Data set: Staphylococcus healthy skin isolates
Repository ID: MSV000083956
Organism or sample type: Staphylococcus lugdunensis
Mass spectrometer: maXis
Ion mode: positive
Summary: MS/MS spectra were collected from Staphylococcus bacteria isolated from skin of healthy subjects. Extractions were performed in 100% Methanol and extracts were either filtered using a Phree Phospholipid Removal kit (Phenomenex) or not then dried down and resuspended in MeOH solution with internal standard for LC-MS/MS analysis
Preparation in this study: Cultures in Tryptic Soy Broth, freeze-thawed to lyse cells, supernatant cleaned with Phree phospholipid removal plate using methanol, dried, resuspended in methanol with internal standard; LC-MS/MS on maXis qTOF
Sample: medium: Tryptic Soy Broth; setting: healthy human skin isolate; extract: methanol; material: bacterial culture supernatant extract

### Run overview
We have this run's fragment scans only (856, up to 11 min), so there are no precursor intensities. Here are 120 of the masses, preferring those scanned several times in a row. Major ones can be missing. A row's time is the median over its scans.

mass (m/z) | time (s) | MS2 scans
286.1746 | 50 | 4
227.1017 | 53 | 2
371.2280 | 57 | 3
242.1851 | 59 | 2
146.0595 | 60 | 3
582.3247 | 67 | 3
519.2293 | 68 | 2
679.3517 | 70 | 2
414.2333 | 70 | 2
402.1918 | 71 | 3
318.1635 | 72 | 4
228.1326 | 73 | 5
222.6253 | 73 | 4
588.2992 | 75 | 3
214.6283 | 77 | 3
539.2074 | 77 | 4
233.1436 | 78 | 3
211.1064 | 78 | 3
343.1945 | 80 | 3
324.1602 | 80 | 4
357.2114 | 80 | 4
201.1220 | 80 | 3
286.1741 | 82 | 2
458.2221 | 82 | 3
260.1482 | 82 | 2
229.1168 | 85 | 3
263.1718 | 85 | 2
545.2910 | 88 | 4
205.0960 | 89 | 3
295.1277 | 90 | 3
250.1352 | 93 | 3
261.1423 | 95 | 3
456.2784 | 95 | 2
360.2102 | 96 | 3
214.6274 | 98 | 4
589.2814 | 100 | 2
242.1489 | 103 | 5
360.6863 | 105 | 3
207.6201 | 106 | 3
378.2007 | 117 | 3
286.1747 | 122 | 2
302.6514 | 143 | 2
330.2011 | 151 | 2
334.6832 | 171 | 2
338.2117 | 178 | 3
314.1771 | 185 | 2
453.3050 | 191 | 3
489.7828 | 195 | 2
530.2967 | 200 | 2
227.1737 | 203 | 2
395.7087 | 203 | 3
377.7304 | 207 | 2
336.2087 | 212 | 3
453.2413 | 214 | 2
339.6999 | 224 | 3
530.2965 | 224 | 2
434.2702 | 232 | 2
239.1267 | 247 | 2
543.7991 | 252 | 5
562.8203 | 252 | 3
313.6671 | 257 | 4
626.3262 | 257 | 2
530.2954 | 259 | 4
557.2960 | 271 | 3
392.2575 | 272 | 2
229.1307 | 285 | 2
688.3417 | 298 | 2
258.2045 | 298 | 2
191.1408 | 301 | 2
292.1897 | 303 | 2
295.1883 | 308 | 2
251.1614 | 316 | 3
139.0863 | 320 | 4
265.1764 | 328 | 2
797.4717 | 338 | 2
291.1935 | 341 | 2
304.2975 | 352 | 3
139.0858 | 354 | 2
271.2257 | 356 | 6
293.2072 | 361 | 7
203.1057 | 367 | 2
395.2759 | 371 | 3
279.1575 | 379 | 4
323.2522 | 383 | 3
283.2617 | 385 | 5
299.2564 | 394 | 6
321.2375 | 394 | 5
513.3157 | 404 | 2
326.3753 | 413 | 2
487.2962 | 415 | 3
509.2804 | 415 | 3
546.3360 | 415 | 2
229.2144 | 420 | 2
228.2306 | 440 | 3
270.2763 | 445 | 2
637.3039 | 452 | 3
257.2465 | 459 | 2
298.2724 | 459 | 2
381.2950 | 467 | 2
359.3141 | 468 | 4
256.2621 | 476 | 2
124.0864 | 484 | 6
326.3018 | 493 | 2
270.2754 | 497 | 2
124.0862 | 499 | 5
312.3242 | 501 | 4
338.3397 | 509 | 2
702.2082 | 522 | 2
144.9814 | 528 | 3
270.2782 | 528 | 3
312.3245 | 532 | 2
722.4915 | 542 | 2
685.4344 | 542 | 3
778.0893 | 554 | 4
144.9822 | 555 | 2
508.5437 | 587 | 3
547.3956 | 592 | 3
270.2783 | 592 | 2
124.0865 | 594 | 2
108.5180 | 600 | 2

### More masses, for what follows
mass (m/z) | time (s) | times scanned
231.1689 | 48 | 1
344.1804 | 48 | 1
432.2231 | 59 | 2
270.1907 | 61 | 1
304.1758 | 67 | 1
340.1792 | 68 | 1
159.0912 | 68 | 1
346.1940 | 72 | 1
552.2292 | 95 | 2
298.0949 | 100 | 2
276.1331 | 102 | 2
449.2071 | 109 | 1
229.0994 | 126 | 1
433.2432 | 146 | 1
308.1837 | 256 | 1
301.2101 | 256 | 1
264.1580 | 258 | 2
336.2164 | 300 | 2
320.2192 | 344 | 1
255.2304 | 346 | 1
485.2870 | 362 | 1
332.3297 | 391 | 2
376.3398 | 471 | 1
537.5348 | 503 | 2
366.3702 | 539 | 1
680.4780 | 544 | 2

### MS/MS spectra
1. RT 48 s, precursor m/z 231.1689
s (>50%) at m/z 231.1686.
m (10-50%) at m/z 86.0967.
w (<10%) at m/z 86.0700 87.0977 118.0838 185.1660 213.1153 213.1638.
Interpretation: Likely ValylIsoleucine, CCC(C)C(NC(=O)C(N)C(C)C)C(=O)O or a close isomer (C11H22N2O3, [M+H]+). A better scan would help confirm this.

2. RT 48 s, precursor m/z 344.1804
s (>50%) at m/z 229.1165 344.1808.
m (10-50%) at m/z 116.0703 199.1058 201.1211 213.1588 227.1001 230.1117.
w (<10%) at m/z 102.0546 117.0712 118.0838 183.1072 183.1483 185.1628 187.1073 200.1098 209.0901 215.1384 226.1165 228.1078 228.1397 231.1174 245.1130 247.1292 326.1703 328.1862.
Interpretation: Assigned ions: 230.1117 C9H16N3O4+, 229.1165 C10H17N2O4+, 227.1001 C10H15N2O4+, 201.1211 C9H17N2O3+, 199.1058 C9H15N2O3+, 116.0703 C5H10NO2+. [M+H]+ of C15H25N3O6; a weak lead is Val-Glu-Pro, CC(C)C(N)C(=O)NC(CCC(=O)O)C(=O)N1CCCC1C(=O)O or something close to it.

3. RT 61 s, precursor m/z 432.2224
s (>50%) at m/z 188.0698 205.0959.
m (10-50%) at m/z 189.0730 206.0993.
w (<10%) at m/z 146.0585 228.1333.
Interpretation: Peaks explained: 205.0959 C11H13N2O2+, 188.0698 C11H10NO2+. [M+H]+ of C21H29N5O5; a weak lead is CC(C)CC(NC(=O)C(N)CC(N)=O)C(=O)NC(Cc1c[nH]c2ccccc12)C(=O)O or something close to it. Class: Polypeptides.
Ranked candidates for C21H29N5O5 [M+H]+:
- CC(C)CC(NC(=O)C(N)CC(N)=O)C(=O)NC(Cc1c[nH]c2ccccc12)C(=O)O 23%
- CCC(C)C(NC(=O)C(N)CC(N)=O)C(=O)NC(Cc1c[nH]c2ccccc12)C(=O)O 7%
- not listed 70%

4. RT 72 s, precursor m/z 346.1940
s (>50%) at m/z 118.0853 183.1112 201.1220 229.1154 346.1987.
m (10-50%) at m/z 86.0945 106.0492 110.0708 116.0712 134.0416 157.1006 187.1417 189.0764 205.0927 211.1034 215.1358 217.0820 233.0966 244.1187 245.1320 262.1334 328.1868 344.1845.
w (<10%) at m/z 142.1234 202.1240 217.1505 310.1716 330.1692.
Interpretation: Assigned product ions: 201.1220 C9H17N2O3+, 118.0853 C5H12NO2+. [M+H]+ of C15H27N3O6; a weak lead is Glu-Val-Val, CC(C)C(NC(=O)C(NC(=O)C(N)CCC(=O)O)C(C)C)C(=O)O or something close to it.
Ranked candidates for C15H27N3O6 [M+H]+:
- Glu-Val-Val, CC(C)C(NC(=O)C(NC(=O)C(N)CCC(=O)O)C(C)C)C(=O)O 36%
- not listed 64%

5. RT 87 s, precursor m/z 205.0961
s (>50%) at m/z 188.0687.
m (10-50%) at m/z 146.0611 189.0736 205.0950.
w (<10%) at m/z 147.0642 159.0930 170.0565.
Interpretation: The precursor loses H3N (ammonia) to 188.0687, CH2O2 (formic acid (or H2O + CO)) to 159.0930. Characteristic ions: 159.0930 tryptophan immonium. Putatively Tryptophan (C11H12N2O2, [M+H]+): NC(Cc1c[nH]c2ccccc12)C(=O)O Ambiguous: O=C(O)CNCc1c[nH]c2ccccc12 fits too.

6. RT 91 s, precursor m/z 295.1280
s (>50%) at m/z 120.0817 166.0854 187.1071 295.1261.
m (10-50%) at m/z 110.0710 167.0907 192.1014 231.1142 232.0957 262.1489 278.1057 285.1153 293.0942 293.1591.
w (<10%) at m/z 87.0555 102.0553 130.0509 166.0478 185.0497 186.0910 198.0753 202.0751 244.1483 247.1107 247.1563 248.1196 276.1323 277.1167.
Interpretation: Assigned product ions: 232.0957 C13H14NO3+, 231.1142 C13H15N2O2+, 192.1014 C11H14NO2+, 187.1071 C8H15N2O3+, 166.0854 C9H12NO2+, 120.0817 C8H10N+. [M+H]+ of C14H18N2O5, probably Glutamylphenylalanine, NC(CCC(=O)NC(Cc1ccccc1)C(=O)O)C(=O)O.
Ranked candidates for C14H18N2O5 [M+H]+:
- Glutamylphenylalanine, NC(CCC(=O)NC(Cc1ccccc1)C(=O)O)C(=O)O 78%
- not listed 22%

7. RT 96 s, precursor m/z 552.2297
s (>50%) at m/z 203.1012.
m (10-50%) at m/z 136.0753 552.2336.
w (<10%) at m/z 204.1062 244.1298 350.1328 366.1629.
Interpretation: Peaks explained: 244.1298 C10H18N3O4+, 203.1012 C8H15N2O4+, 136.0753 C8H10NO+. [M+H]+ of C24H33N5O10; a weak lead is CC(NC(=O)C(N)CC(=O)O)C(=O)NC(Cc1ccc(O)cc1)C(=O)N1CCCC1C(=O)NC(CO)C(=O)O or something close to it.

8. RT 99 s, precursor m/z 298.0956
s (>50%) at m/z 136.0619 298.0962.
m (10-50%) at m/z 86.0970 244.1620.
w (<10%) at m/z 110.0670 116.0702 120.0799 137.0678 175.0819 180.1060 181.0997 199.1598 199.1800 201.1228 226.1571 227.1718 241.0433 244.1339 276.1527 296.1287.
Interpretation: Tentatively 5'-methylthioadenosine, CSCC1OC(n2cnc3c(N)ncnc32)C(O)C1O (C11H15N5O3S, [M+H]+). A better scan would help confirm this.
Ranked candidates for C11H15N5O3S [M+H]+:
- 5'-methylthioadenosine, CSCC1OC(n2cnc3c(N)ncnc32)C(O)C1O 54%
- CSC1C(O)C(CO)OC1n1cnc2c(N)ncnc21 14%
- CC1(n2cnc3c(N)ncnc32)OC(CO)C(O)C1S 4%
- CC(O)C1OC(n2cnc3c(N)ncnc32)C(S)C1O 3%
- not listed 25%

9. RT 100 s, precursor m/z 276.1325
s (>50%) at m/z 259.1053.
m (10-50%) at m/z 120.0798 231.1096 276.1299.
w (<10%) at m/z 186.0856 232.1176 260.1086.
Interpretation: Fragment formulas: 259.1053 C14H15N2O3+, 186.0856 C7H12N3O3+, 120.0798 C8H10N+. [M+H]+ of C14H17N3O3; a weak lead is Cyclo(S-Phe-S-Gln), NC(=O)CCC1NC(=O)C(Cc2ccccc2)NC1=O or something close to it.

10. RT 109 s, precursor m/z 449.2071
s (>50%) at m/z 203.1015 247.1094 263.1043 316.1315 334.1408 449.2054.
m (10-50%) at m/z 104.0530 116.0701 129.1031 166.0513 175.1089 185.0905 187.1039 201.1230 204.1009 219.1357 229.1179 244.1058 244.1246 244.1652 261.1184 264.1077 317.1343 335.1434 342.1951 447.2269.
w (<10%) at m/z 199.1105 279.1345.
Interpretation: [M+H]+ of C18H32N4O7S; a weak lead is CSCCC(NC(=O)C(NC(=O)C(N)C(C)O)C(C)O)C(=O)N1CCCC1C(=O)O or something close to it.
Ranked candidates for C18H32N4O7S [M+H]+:
- CSCCC(NC(=O)C(NC(=O)C(N)C(C)O)C(C)O)C(=O)N1CCCC1C(=O)O 38%
- not listed 62%

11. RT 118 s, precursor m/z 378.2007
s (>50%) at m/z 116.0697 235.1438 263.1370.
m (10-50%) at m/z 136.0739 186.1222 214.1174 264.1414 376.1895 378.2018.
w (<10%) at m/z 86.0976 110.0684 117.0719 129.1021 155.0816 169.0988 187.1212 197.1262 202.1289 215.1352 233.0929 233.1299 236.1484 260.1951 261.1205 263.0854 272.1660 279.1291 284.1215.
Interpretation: Assigned product ions: 263.1370 C14H19N2O3+, 235.1438 C13H19N2O2+, 214.1174 C9H16N3O3+, 186.1222 C8H16N3O2+, 136.0739 C8H10NO+, 116.0697 C5H10NO2+. [M+H]+ of C19H27N3O5; a weak lead is Tyr-Val-Pro, CC(C)C(NC(=O)C(N)Cc1ccc(O)cc1)C(=O)N1CCCC1C(=O)O or something close to it. Class: Carboxylic acids and derivatives.

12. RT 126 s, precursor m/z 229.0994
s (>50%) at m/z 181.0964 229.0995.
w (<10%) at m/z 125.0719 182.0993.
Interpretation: Assigned ions: 181.0964 C9H13N2O2+, 125.0719 C6H9N2O+. [M+H]+ of C10H16N2O2S; a weak lead is cyclo(methionylpropyl), CSCCC1NC(=O)C2CCCN2C1=O or something close to it.

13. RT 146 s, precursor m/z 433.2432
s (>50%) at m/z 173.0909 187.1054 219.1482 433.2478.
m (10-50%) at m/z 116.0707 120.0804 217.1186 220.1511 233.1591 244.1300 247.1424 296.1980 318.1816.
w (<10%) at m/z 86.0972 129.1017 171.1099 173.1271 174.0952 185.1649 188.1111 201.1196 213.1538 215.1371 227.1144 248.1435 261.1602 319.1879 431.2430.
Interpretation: Assigned ions: 318.1816 C17H24N3O3+, 219.1482 C13H19N2O+, 187.1054 C8H15N2O3+, 173.0909 C7H13N2O3+. [M+H]+ of C22H32N4O5; a weak lead is CC(NC(=O)C(NC(=O)C(N)Cc1ccccc1)C(C)C)C(=O)N1CCCC1C(=O)O or something close to it.
Ranked candidates for C22H32N4O5 [M+H]+:
- CC(NC(=O)C(NC(=O)C(N)Cc1ccccc1)C(C)C)C(=O)N1CCCC1C(=O)O 38%
- not listed 62%

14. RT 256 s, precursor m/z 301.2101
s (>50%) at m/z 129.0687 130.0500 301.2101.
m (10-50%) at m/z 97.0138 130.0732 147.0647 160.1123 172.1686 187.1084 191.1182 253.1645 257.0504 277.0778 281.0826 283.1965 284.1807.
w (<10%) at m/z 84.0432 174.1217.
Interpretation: Peaks explained: 187.1084 C8H15N2O3+, 172.1686 C10H22NO+, 130.0500 C5H8NO3+, 129.0687 C10H9+. [M+H]+ of C15H28N2O4; a weak lead is Gln-C10:0, CCCCCCCCCC(=O)NC(CCC(N)=O)C(=O)O or something close to it.
Ranked candidates for C15H28N2O4 [M+H]+:
- Gln-C10:0, CCCCCCCCCC(=O)NC(CCC(N)=O)C(=O)O 16%
- not listed 84%

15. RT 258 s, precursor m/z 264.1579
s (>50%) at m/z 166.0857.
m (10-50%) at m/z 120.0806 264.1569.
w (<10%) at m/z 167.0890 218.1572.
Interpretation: Characteristic ions: 120.0806 phenylalanine immonium. Level 3: C15H21NO3 | [M+H]+ | Phe-C6:0 or isomer | CCCCCC(=O)NC(Cc1ccccc1)C(=O)O

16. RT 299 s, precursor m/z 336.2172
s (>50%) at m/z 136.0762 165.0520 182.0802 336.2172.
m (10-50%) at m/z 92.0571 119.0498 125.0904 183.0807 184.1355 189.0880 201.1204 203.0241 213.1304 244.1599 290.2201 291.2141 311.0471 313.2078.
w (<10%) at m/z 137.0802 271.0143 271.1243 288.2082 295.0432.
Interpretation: Assigned product ions: 182.0802 C9H12NO3+, 136.0762 C8H10NO+. Likely C10:0 N-Acyl Tyrosine, CCCCCCCCCC(=O)NC(Cc1ccc(O)cc1)C(=O)O or a close isomer (C19H29NO4, [M+H]+).

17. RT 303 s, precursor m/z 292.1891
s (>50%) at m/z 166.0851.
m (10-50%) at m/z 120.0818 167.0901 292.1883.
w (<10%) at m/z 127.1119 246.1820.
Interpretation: Characteristic ions: 120.0818 phenylalanine immonium. [M+H]+ of C17H25NO3. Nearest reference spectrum Phe-C8:0, CCCCCCCC(=O)NC(Cc1ccccc1)C(=O)O; the fit is partial, so an isomer is as likely.

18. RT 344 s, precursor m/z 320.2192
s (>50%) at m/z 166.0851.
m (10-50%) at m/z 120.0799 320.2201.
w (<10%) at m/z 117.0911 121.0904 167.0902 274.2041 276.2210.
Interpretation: Assigned product ions: 166.0851 C9H12NO2+, 120.0799 C8H10N+. [M+H]+ of C19H29NO3, probably Phe-C10:0, CCCCCCCCCC(=O)NC(Cc1ccccc1)C(=O)O.
Ranked candidates for C19H29NO3 [M+H]+:
- Phe-C10:0, CCCCCCCCCC(=O)NC(Cc1ccccc1)C(=O)O 75%
- not listed 25%

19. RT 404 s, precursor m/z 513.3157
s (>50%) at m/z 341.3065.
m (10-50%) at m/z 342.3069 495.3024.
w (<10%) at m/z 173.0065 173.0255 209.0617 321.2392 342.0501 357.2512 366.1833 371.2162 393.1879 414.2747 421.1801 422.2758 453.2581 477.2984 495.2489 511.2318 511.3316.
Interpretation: Fragments: 495.3024 C24H48O8P+, 341.3065 C21H41O3+. Likely the lipid LPG 18:0 (C24H49O9P, [M+H]+).

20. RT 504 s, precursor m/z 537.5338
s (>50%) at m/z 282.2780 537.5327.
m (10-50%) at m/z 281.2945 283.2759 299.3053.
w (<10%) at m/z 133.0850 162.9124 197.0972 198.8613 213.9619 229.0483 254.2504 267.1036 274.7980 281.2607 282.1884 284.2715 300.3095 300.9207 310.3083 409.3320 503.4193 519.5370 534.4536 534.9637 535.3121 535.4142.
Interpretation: Fragment formulas: 299.3053 C18H39N2O+, 283.2759 C17H35N2O+, 282.2780 C18H36NO+. [M+H]+ of C34H68N2O2; a weak lead is N-[2-(hexadecanoylamino)ethyl]hexadecanamide, CCCCCCCCCCCCCCCC(=O)NCCNC(=O)CCCCCCCCCCCCCCC or something close to it.

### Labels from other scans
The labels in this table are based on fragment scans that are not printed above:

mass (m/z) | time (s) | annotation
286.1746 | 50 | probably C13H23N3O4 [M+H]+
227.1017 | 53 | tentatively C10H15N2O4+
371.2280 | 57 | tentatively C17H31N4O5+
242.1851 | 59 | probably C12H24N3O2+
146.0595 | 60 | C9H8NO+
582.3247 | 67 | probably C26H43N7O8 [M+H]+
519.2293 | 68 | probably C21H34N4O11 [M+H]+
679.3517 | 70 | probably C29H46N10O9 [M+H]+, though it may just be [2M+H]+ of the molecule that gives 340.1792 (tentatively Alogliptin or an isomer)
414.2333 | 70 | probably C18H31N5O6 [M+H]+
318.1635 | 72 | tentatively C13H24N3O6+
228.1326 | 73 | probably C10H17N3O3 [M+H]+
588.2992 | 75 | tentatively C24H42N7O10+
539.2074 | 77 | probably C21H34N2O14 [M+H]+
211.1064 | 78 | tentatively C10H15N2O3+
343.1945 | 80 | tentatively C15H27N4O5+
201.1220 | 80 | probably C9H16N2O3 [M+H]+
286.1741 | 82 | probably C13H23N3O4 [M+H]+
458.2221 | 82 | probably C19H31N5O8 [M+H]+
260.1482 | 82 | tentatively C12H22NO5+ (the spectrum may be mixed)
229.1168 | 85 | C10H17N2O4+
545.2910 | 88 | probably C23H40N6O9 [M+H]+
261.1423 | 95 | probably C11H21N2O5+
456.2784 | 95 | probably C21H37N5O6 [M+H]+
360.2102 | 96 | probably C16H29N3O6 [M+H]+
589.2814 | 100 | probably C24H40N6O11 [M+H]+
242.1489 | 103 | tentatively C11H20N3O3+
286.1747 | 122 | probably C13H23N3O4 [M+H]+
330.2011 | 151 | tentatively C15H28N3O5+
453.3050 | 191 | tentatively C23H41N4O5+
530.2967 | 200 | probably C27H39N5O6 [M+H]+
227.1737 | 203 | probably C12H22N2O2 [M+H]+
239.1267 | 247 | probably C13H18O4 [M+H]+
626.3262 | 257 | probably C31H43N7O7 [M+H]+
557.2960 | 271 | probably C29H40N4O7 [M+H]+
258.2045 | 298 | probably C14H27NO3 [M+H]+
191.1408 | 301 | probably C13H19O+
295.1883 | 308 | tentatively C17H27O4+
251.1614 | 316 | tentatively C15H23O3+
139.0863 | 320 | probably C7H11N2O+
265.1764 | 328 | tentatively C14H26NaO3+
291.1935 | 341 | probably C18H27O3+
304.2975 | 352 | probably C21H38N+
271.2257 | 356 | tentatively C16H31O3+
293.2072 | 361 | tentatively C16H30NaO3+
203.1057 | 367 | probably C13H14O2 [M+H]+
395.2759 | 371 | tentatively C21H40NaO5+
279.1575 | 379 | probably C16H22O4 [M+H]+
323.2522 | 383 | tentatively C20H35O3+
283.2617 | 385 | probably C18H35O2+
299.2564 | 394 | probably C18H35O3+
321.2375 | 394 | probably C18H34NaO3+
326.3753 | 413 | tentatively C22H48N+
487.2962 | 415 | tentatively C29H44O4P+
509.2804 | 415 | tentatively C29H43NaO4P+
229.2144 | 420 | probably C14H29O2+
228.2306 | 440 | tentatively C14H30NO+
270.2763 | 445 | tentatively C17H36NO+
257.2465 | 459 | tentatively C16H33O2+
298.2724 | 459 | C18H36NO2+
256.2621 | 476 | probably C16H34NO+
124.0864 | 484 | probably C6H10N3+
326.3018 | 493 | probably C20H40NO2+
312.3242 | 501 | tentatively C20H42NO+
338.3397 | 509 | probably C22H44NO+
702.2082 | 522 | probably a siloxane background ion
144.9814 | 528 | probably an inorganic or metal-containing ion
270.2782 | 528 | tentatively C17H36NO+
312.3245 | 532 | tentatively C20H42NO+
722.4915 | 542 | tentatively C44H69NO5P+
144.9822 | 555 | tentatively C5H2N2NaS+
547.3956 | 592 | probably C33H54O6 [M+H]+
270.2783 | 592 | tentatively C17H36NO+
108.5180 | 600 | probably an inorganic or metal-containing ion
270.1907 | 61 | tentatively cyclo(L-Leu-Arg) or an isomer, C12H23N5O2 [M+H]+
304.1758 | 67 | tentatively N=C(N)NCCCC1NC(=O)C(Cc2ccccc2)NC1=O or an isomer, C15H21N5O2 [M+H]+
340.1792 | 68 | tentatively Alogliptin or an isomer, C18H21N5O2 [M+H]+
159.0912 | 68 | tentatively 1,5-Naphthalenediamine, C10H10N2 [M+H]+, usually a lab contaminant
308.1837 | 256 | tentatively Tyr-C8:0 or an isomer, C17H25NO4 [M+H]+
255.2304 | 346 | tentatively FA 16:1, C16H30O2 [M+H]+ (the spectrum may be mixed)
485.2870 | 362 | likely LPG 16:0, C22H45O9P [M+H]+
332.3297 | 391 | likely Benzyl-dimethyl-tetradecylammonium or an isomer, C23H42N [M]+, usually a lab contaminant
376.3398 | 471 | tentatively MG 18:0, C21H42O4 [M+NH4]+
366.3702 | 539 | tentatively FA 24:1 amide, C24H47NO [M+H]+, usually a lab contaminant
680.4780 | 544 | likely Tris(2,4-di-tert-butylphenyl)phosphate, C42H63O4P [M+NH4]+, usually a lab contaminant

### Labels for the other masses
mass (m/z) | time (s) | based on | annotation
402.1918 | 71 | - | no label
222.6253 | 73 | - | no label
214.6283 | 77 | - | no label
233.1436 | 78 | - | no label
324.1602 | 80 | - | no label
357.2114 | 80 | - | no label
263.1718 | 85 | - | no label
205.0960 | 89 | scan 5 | putatively Tryptophan or an isomer, C11H12N2O2 [M+H]+
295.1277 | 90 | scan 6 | likely Glutamylphenylalanine, C14H18N2O5 [M+H]+
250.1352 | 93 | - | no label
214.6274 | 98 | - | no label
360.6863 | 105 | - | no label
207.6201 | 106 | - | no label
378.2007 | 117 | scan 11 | tentatively Tyr-Val-Pro or an isomer, C19H27N3O5 [M+H]+
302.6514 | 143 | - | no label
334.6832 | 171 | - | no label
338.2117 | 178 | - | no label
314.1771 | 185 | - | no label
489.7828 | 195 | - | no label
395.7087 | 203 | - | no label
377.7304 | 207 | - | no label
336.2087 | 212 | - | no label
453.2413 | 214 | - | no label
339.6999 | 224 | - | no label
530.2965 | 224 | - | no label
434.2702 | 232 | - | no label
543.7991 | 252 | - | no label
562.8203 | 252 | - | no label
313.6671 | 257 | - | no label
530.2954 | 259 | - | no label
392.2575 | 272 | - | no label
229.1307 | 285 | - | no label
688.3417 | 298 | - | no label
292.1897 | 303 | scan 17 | tentatively Phe-C8:0 or an isomer, C17H25NO3 [M+H]+
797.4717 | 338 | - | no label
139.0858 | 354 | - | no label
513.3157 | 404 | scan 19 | likely LPG 18:0, C24H49O9P [M+H]+
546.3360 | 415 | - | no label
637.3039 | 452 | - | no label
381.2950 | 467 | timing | probably [M+Na]+ of the molecule that gives 376.3398 (tentatively MG 18:0)
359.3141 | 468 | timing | probably [M+H]+ of the molecule that gives 376.3398 (tentatively MG 18:0)
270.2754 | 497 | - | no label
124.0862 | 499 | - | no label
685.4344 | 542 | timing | probably [M+Na]+ of the molecule that gives 680.4780 (likely Tris(2,4-di-tert-butylphenyl)phosphate), usually a lab contaminant
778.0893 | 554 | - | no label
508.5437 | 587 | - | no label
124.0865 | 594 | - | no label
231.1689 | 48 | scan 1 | likely ValylIsoleucine or an isomer, C11H22N2O3 [M+H]+
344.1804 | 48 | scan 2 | tentatively Val-Glu-Pro or an isomer, C15H25N3O6 [M+H]+
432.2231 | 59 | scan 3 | tentatively CC(C)CC(NC(=O)C(N)CC(N)=O)C(=O)NC(Cc1c[nH]c2ccccc12)C(=O)O or an isomer, C21H29N5O5 [M+H]+
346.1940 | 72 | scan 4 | tentatively Glu-Val-Val or an isomer, C15H27N3O6 [M+H]+
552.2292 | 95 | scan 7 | tentatively CC(NC(=O)C(N)CC(=O)O)C(=O)NC(Cc1ccc(O)cc1)C(=O)N1CCCC1C(=O)NC(CO)C(=O)O or an isomer, C24H33N5O10 [M+H]+
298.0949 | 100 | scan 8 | tentatively 5'-methylthioadenosine, C11H15N5O3S [M+H]+
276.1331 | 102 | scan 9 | tentatively Cyclo(S-Phe-S-Gln) or an isomer, C14H17N3O3 [M+H]+
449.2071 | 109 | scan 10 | tentatively CSCCC(NC(=O)C(NC(=O)C(N)C(C)O)C(C)O)C(=O)N1CCCC1C(=O)O or an isomer, C18H32N4O7S [M+H]+
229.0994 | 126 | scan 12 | tentatively cyclo(methionylpropyl) or an isomer, C10H16N2O2S [M+H]+
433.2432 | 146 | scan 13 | tentatively CC(NC(=O)C(NC(=O)C(N)Cc1ccccc1)C(C)C)C(=O)N1CCCC1C(=O)O or an isomer, C22H32N4O5 [M+H]+
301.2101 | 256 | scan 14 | tentatively Gln-C10:0 or an isomer, C15H28N2O4 [M+H]+
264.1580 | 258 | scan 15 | tentatively Phe-C6:0 or an isomer, C15H21NO3 [M+H]+
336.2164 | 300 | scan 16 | likely C10:0 N-Acyl Tyrosine or an isomer, C19H29NO4 [M+H]+
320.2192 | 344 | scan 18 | likely Phe-C10:0, C19H29NO3 [M+H]+
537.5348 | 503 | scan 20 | tentatively N-[2-(hexadecanoylamino)ethyl]hexadecanamide or an isomer, C34H68N2O2 [M+H]+, usually a lab contaminant

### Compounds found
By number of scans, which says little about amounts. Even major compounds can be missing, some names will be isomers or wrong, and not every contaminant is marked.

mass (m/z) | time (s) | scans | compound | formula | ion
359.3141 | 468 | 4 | tentatively MG 18:0 | C21H42O4 | probably [M+H]+
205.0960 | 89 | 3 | putatively Tryptophan or an isomer | C11H12N2O2 | [M+H]+
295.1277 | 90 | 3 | likely Glutamylphenylalanine | C14H18N2O5 | [M+H]+
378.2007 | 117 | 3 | tentatively Tyr-Val-Pro or an isomer | C19H27N3O5 | [M+H]+
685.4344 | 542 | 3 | likely Tris(2,4-di-tert-butylphenyl)phosphate, usually a lab contaminant | C42H63O4P | probably [M+Na]+
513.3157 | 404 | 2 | likely LPG 18:0 | C24H49O9P | [M+H]+
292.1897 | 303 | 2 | tentatively Phe-C8:0 or an isomer | C17H25NO3 | [M+H]+
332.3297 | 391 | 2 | likely Benzyl-dimethyl-tetradecylammonium or an isomer, usually a lab contaminant | C23H42N | [M]+
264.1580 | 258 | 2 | tentatively Phe-C6:0 or an isomer | C15H21NO3 | [M+H]+
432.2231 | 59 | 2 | tentatively CC(C)CC(NC(=O)C(N)CC(N)=O)C(=O)NC(Cc1c[nH]c2ccccc12)C(=O)O or an isomer | C21H29N5O5 | [M+H]+
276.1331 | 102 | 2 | tentatively Cyclo(S-Phe-S-Gln) or an isomer | C14H17N3O3 | [M+H]+
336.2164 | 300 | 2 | likely C10:0 N-Acyl Tyrosine or an isomer | C19H29NO4 | [M+H]+
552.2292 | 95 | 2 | tentatively CC(NC(=O)C(N)CC(=O)O)C(=O)NC(Cc1ccc(O)cc1)C(=O)N1CCCC1C(=O)NC(CO)C(=O)O or an isomer | C24H33N5O10 | [M+H]+
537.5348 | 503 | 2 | tentatively N-[2-(hexadecanoylamino)ethyl]hexadecanamide or an isomer, usually a lab contaminant | C34H68N2O2 | [M+H]+
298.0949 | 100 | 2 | tentatively 5'-methylthioadenosine | C11H15N5O3S | [M+H]+
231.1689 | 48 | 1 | likely ValylIsoleucine or an isomer | C11H22N2O3 | [M+H]+
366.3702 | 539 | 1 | tentatively FA 24:1 amide, usually a lab contaminant | C24H47NO | [M+H]+
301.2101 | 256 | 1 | tentatively Gln-C10:0 or an isomer | C15H28N2O4 | [M+H]+
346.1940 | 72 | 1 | tentatively Glu-Val-Val or an isomer | C15H27N3O6 | [M+H]+
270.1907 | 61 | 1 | tentatively cyclo(L-Leu-Arg) or an isomer | C12H23N5O2 | [M+H]+
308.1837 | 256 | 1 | tentatively Tyr-C8:0 or an isomer | C17H25NO4 | [M+H]+
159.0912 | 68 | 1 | tentatively 1,5-Naphthalenediamine, usually a lab contaminant | C10H10N2 | [M+H]+
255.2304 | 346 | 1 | tentatively FA 16:1 (the spectrum may be mixed) | C16H30O2 | [M+H]+
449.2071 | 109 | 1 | tentatively CSCCC(NC(=O)C(NC(=O)C(N)C(C)O)C(C)O)C(=O)N1CCCC1C(=O)O or an isomer | C18H32N4O7S | [M+H]+
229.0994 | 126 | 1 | tentatively cyclo(methionylpropyl) or an isomer | C10H16N2O2S | [M+H]+
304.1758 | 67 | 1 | tentatively N=C(N)NCCCC1NC(=O)C(Cc2ccccc2)NC1=O or an isomer | C15H21N5O2 | [M+H]+
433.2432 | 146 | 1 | tentatively CC(NC(=O)C(NC(=O)C(N)Cc1ccccc1)C(C)C)C(=O)N1CCCC1C(=O)O or an isomer | C22H32N4O5 | [M+H]+
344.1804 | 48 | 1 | tentatively Val-Glu-Pro or an isomer | C15H25N3O6 | [M+H]+
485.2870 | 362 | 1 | likely LPG 16:0 | C22H45O9P | [M+H]+
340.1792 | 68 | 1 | tentatively Alogliptin or an isomer | C18H21N5O2 | [M+H]+
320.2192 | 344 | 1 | likely Phe-C10:0 | C19H29NO3 | [M+H]+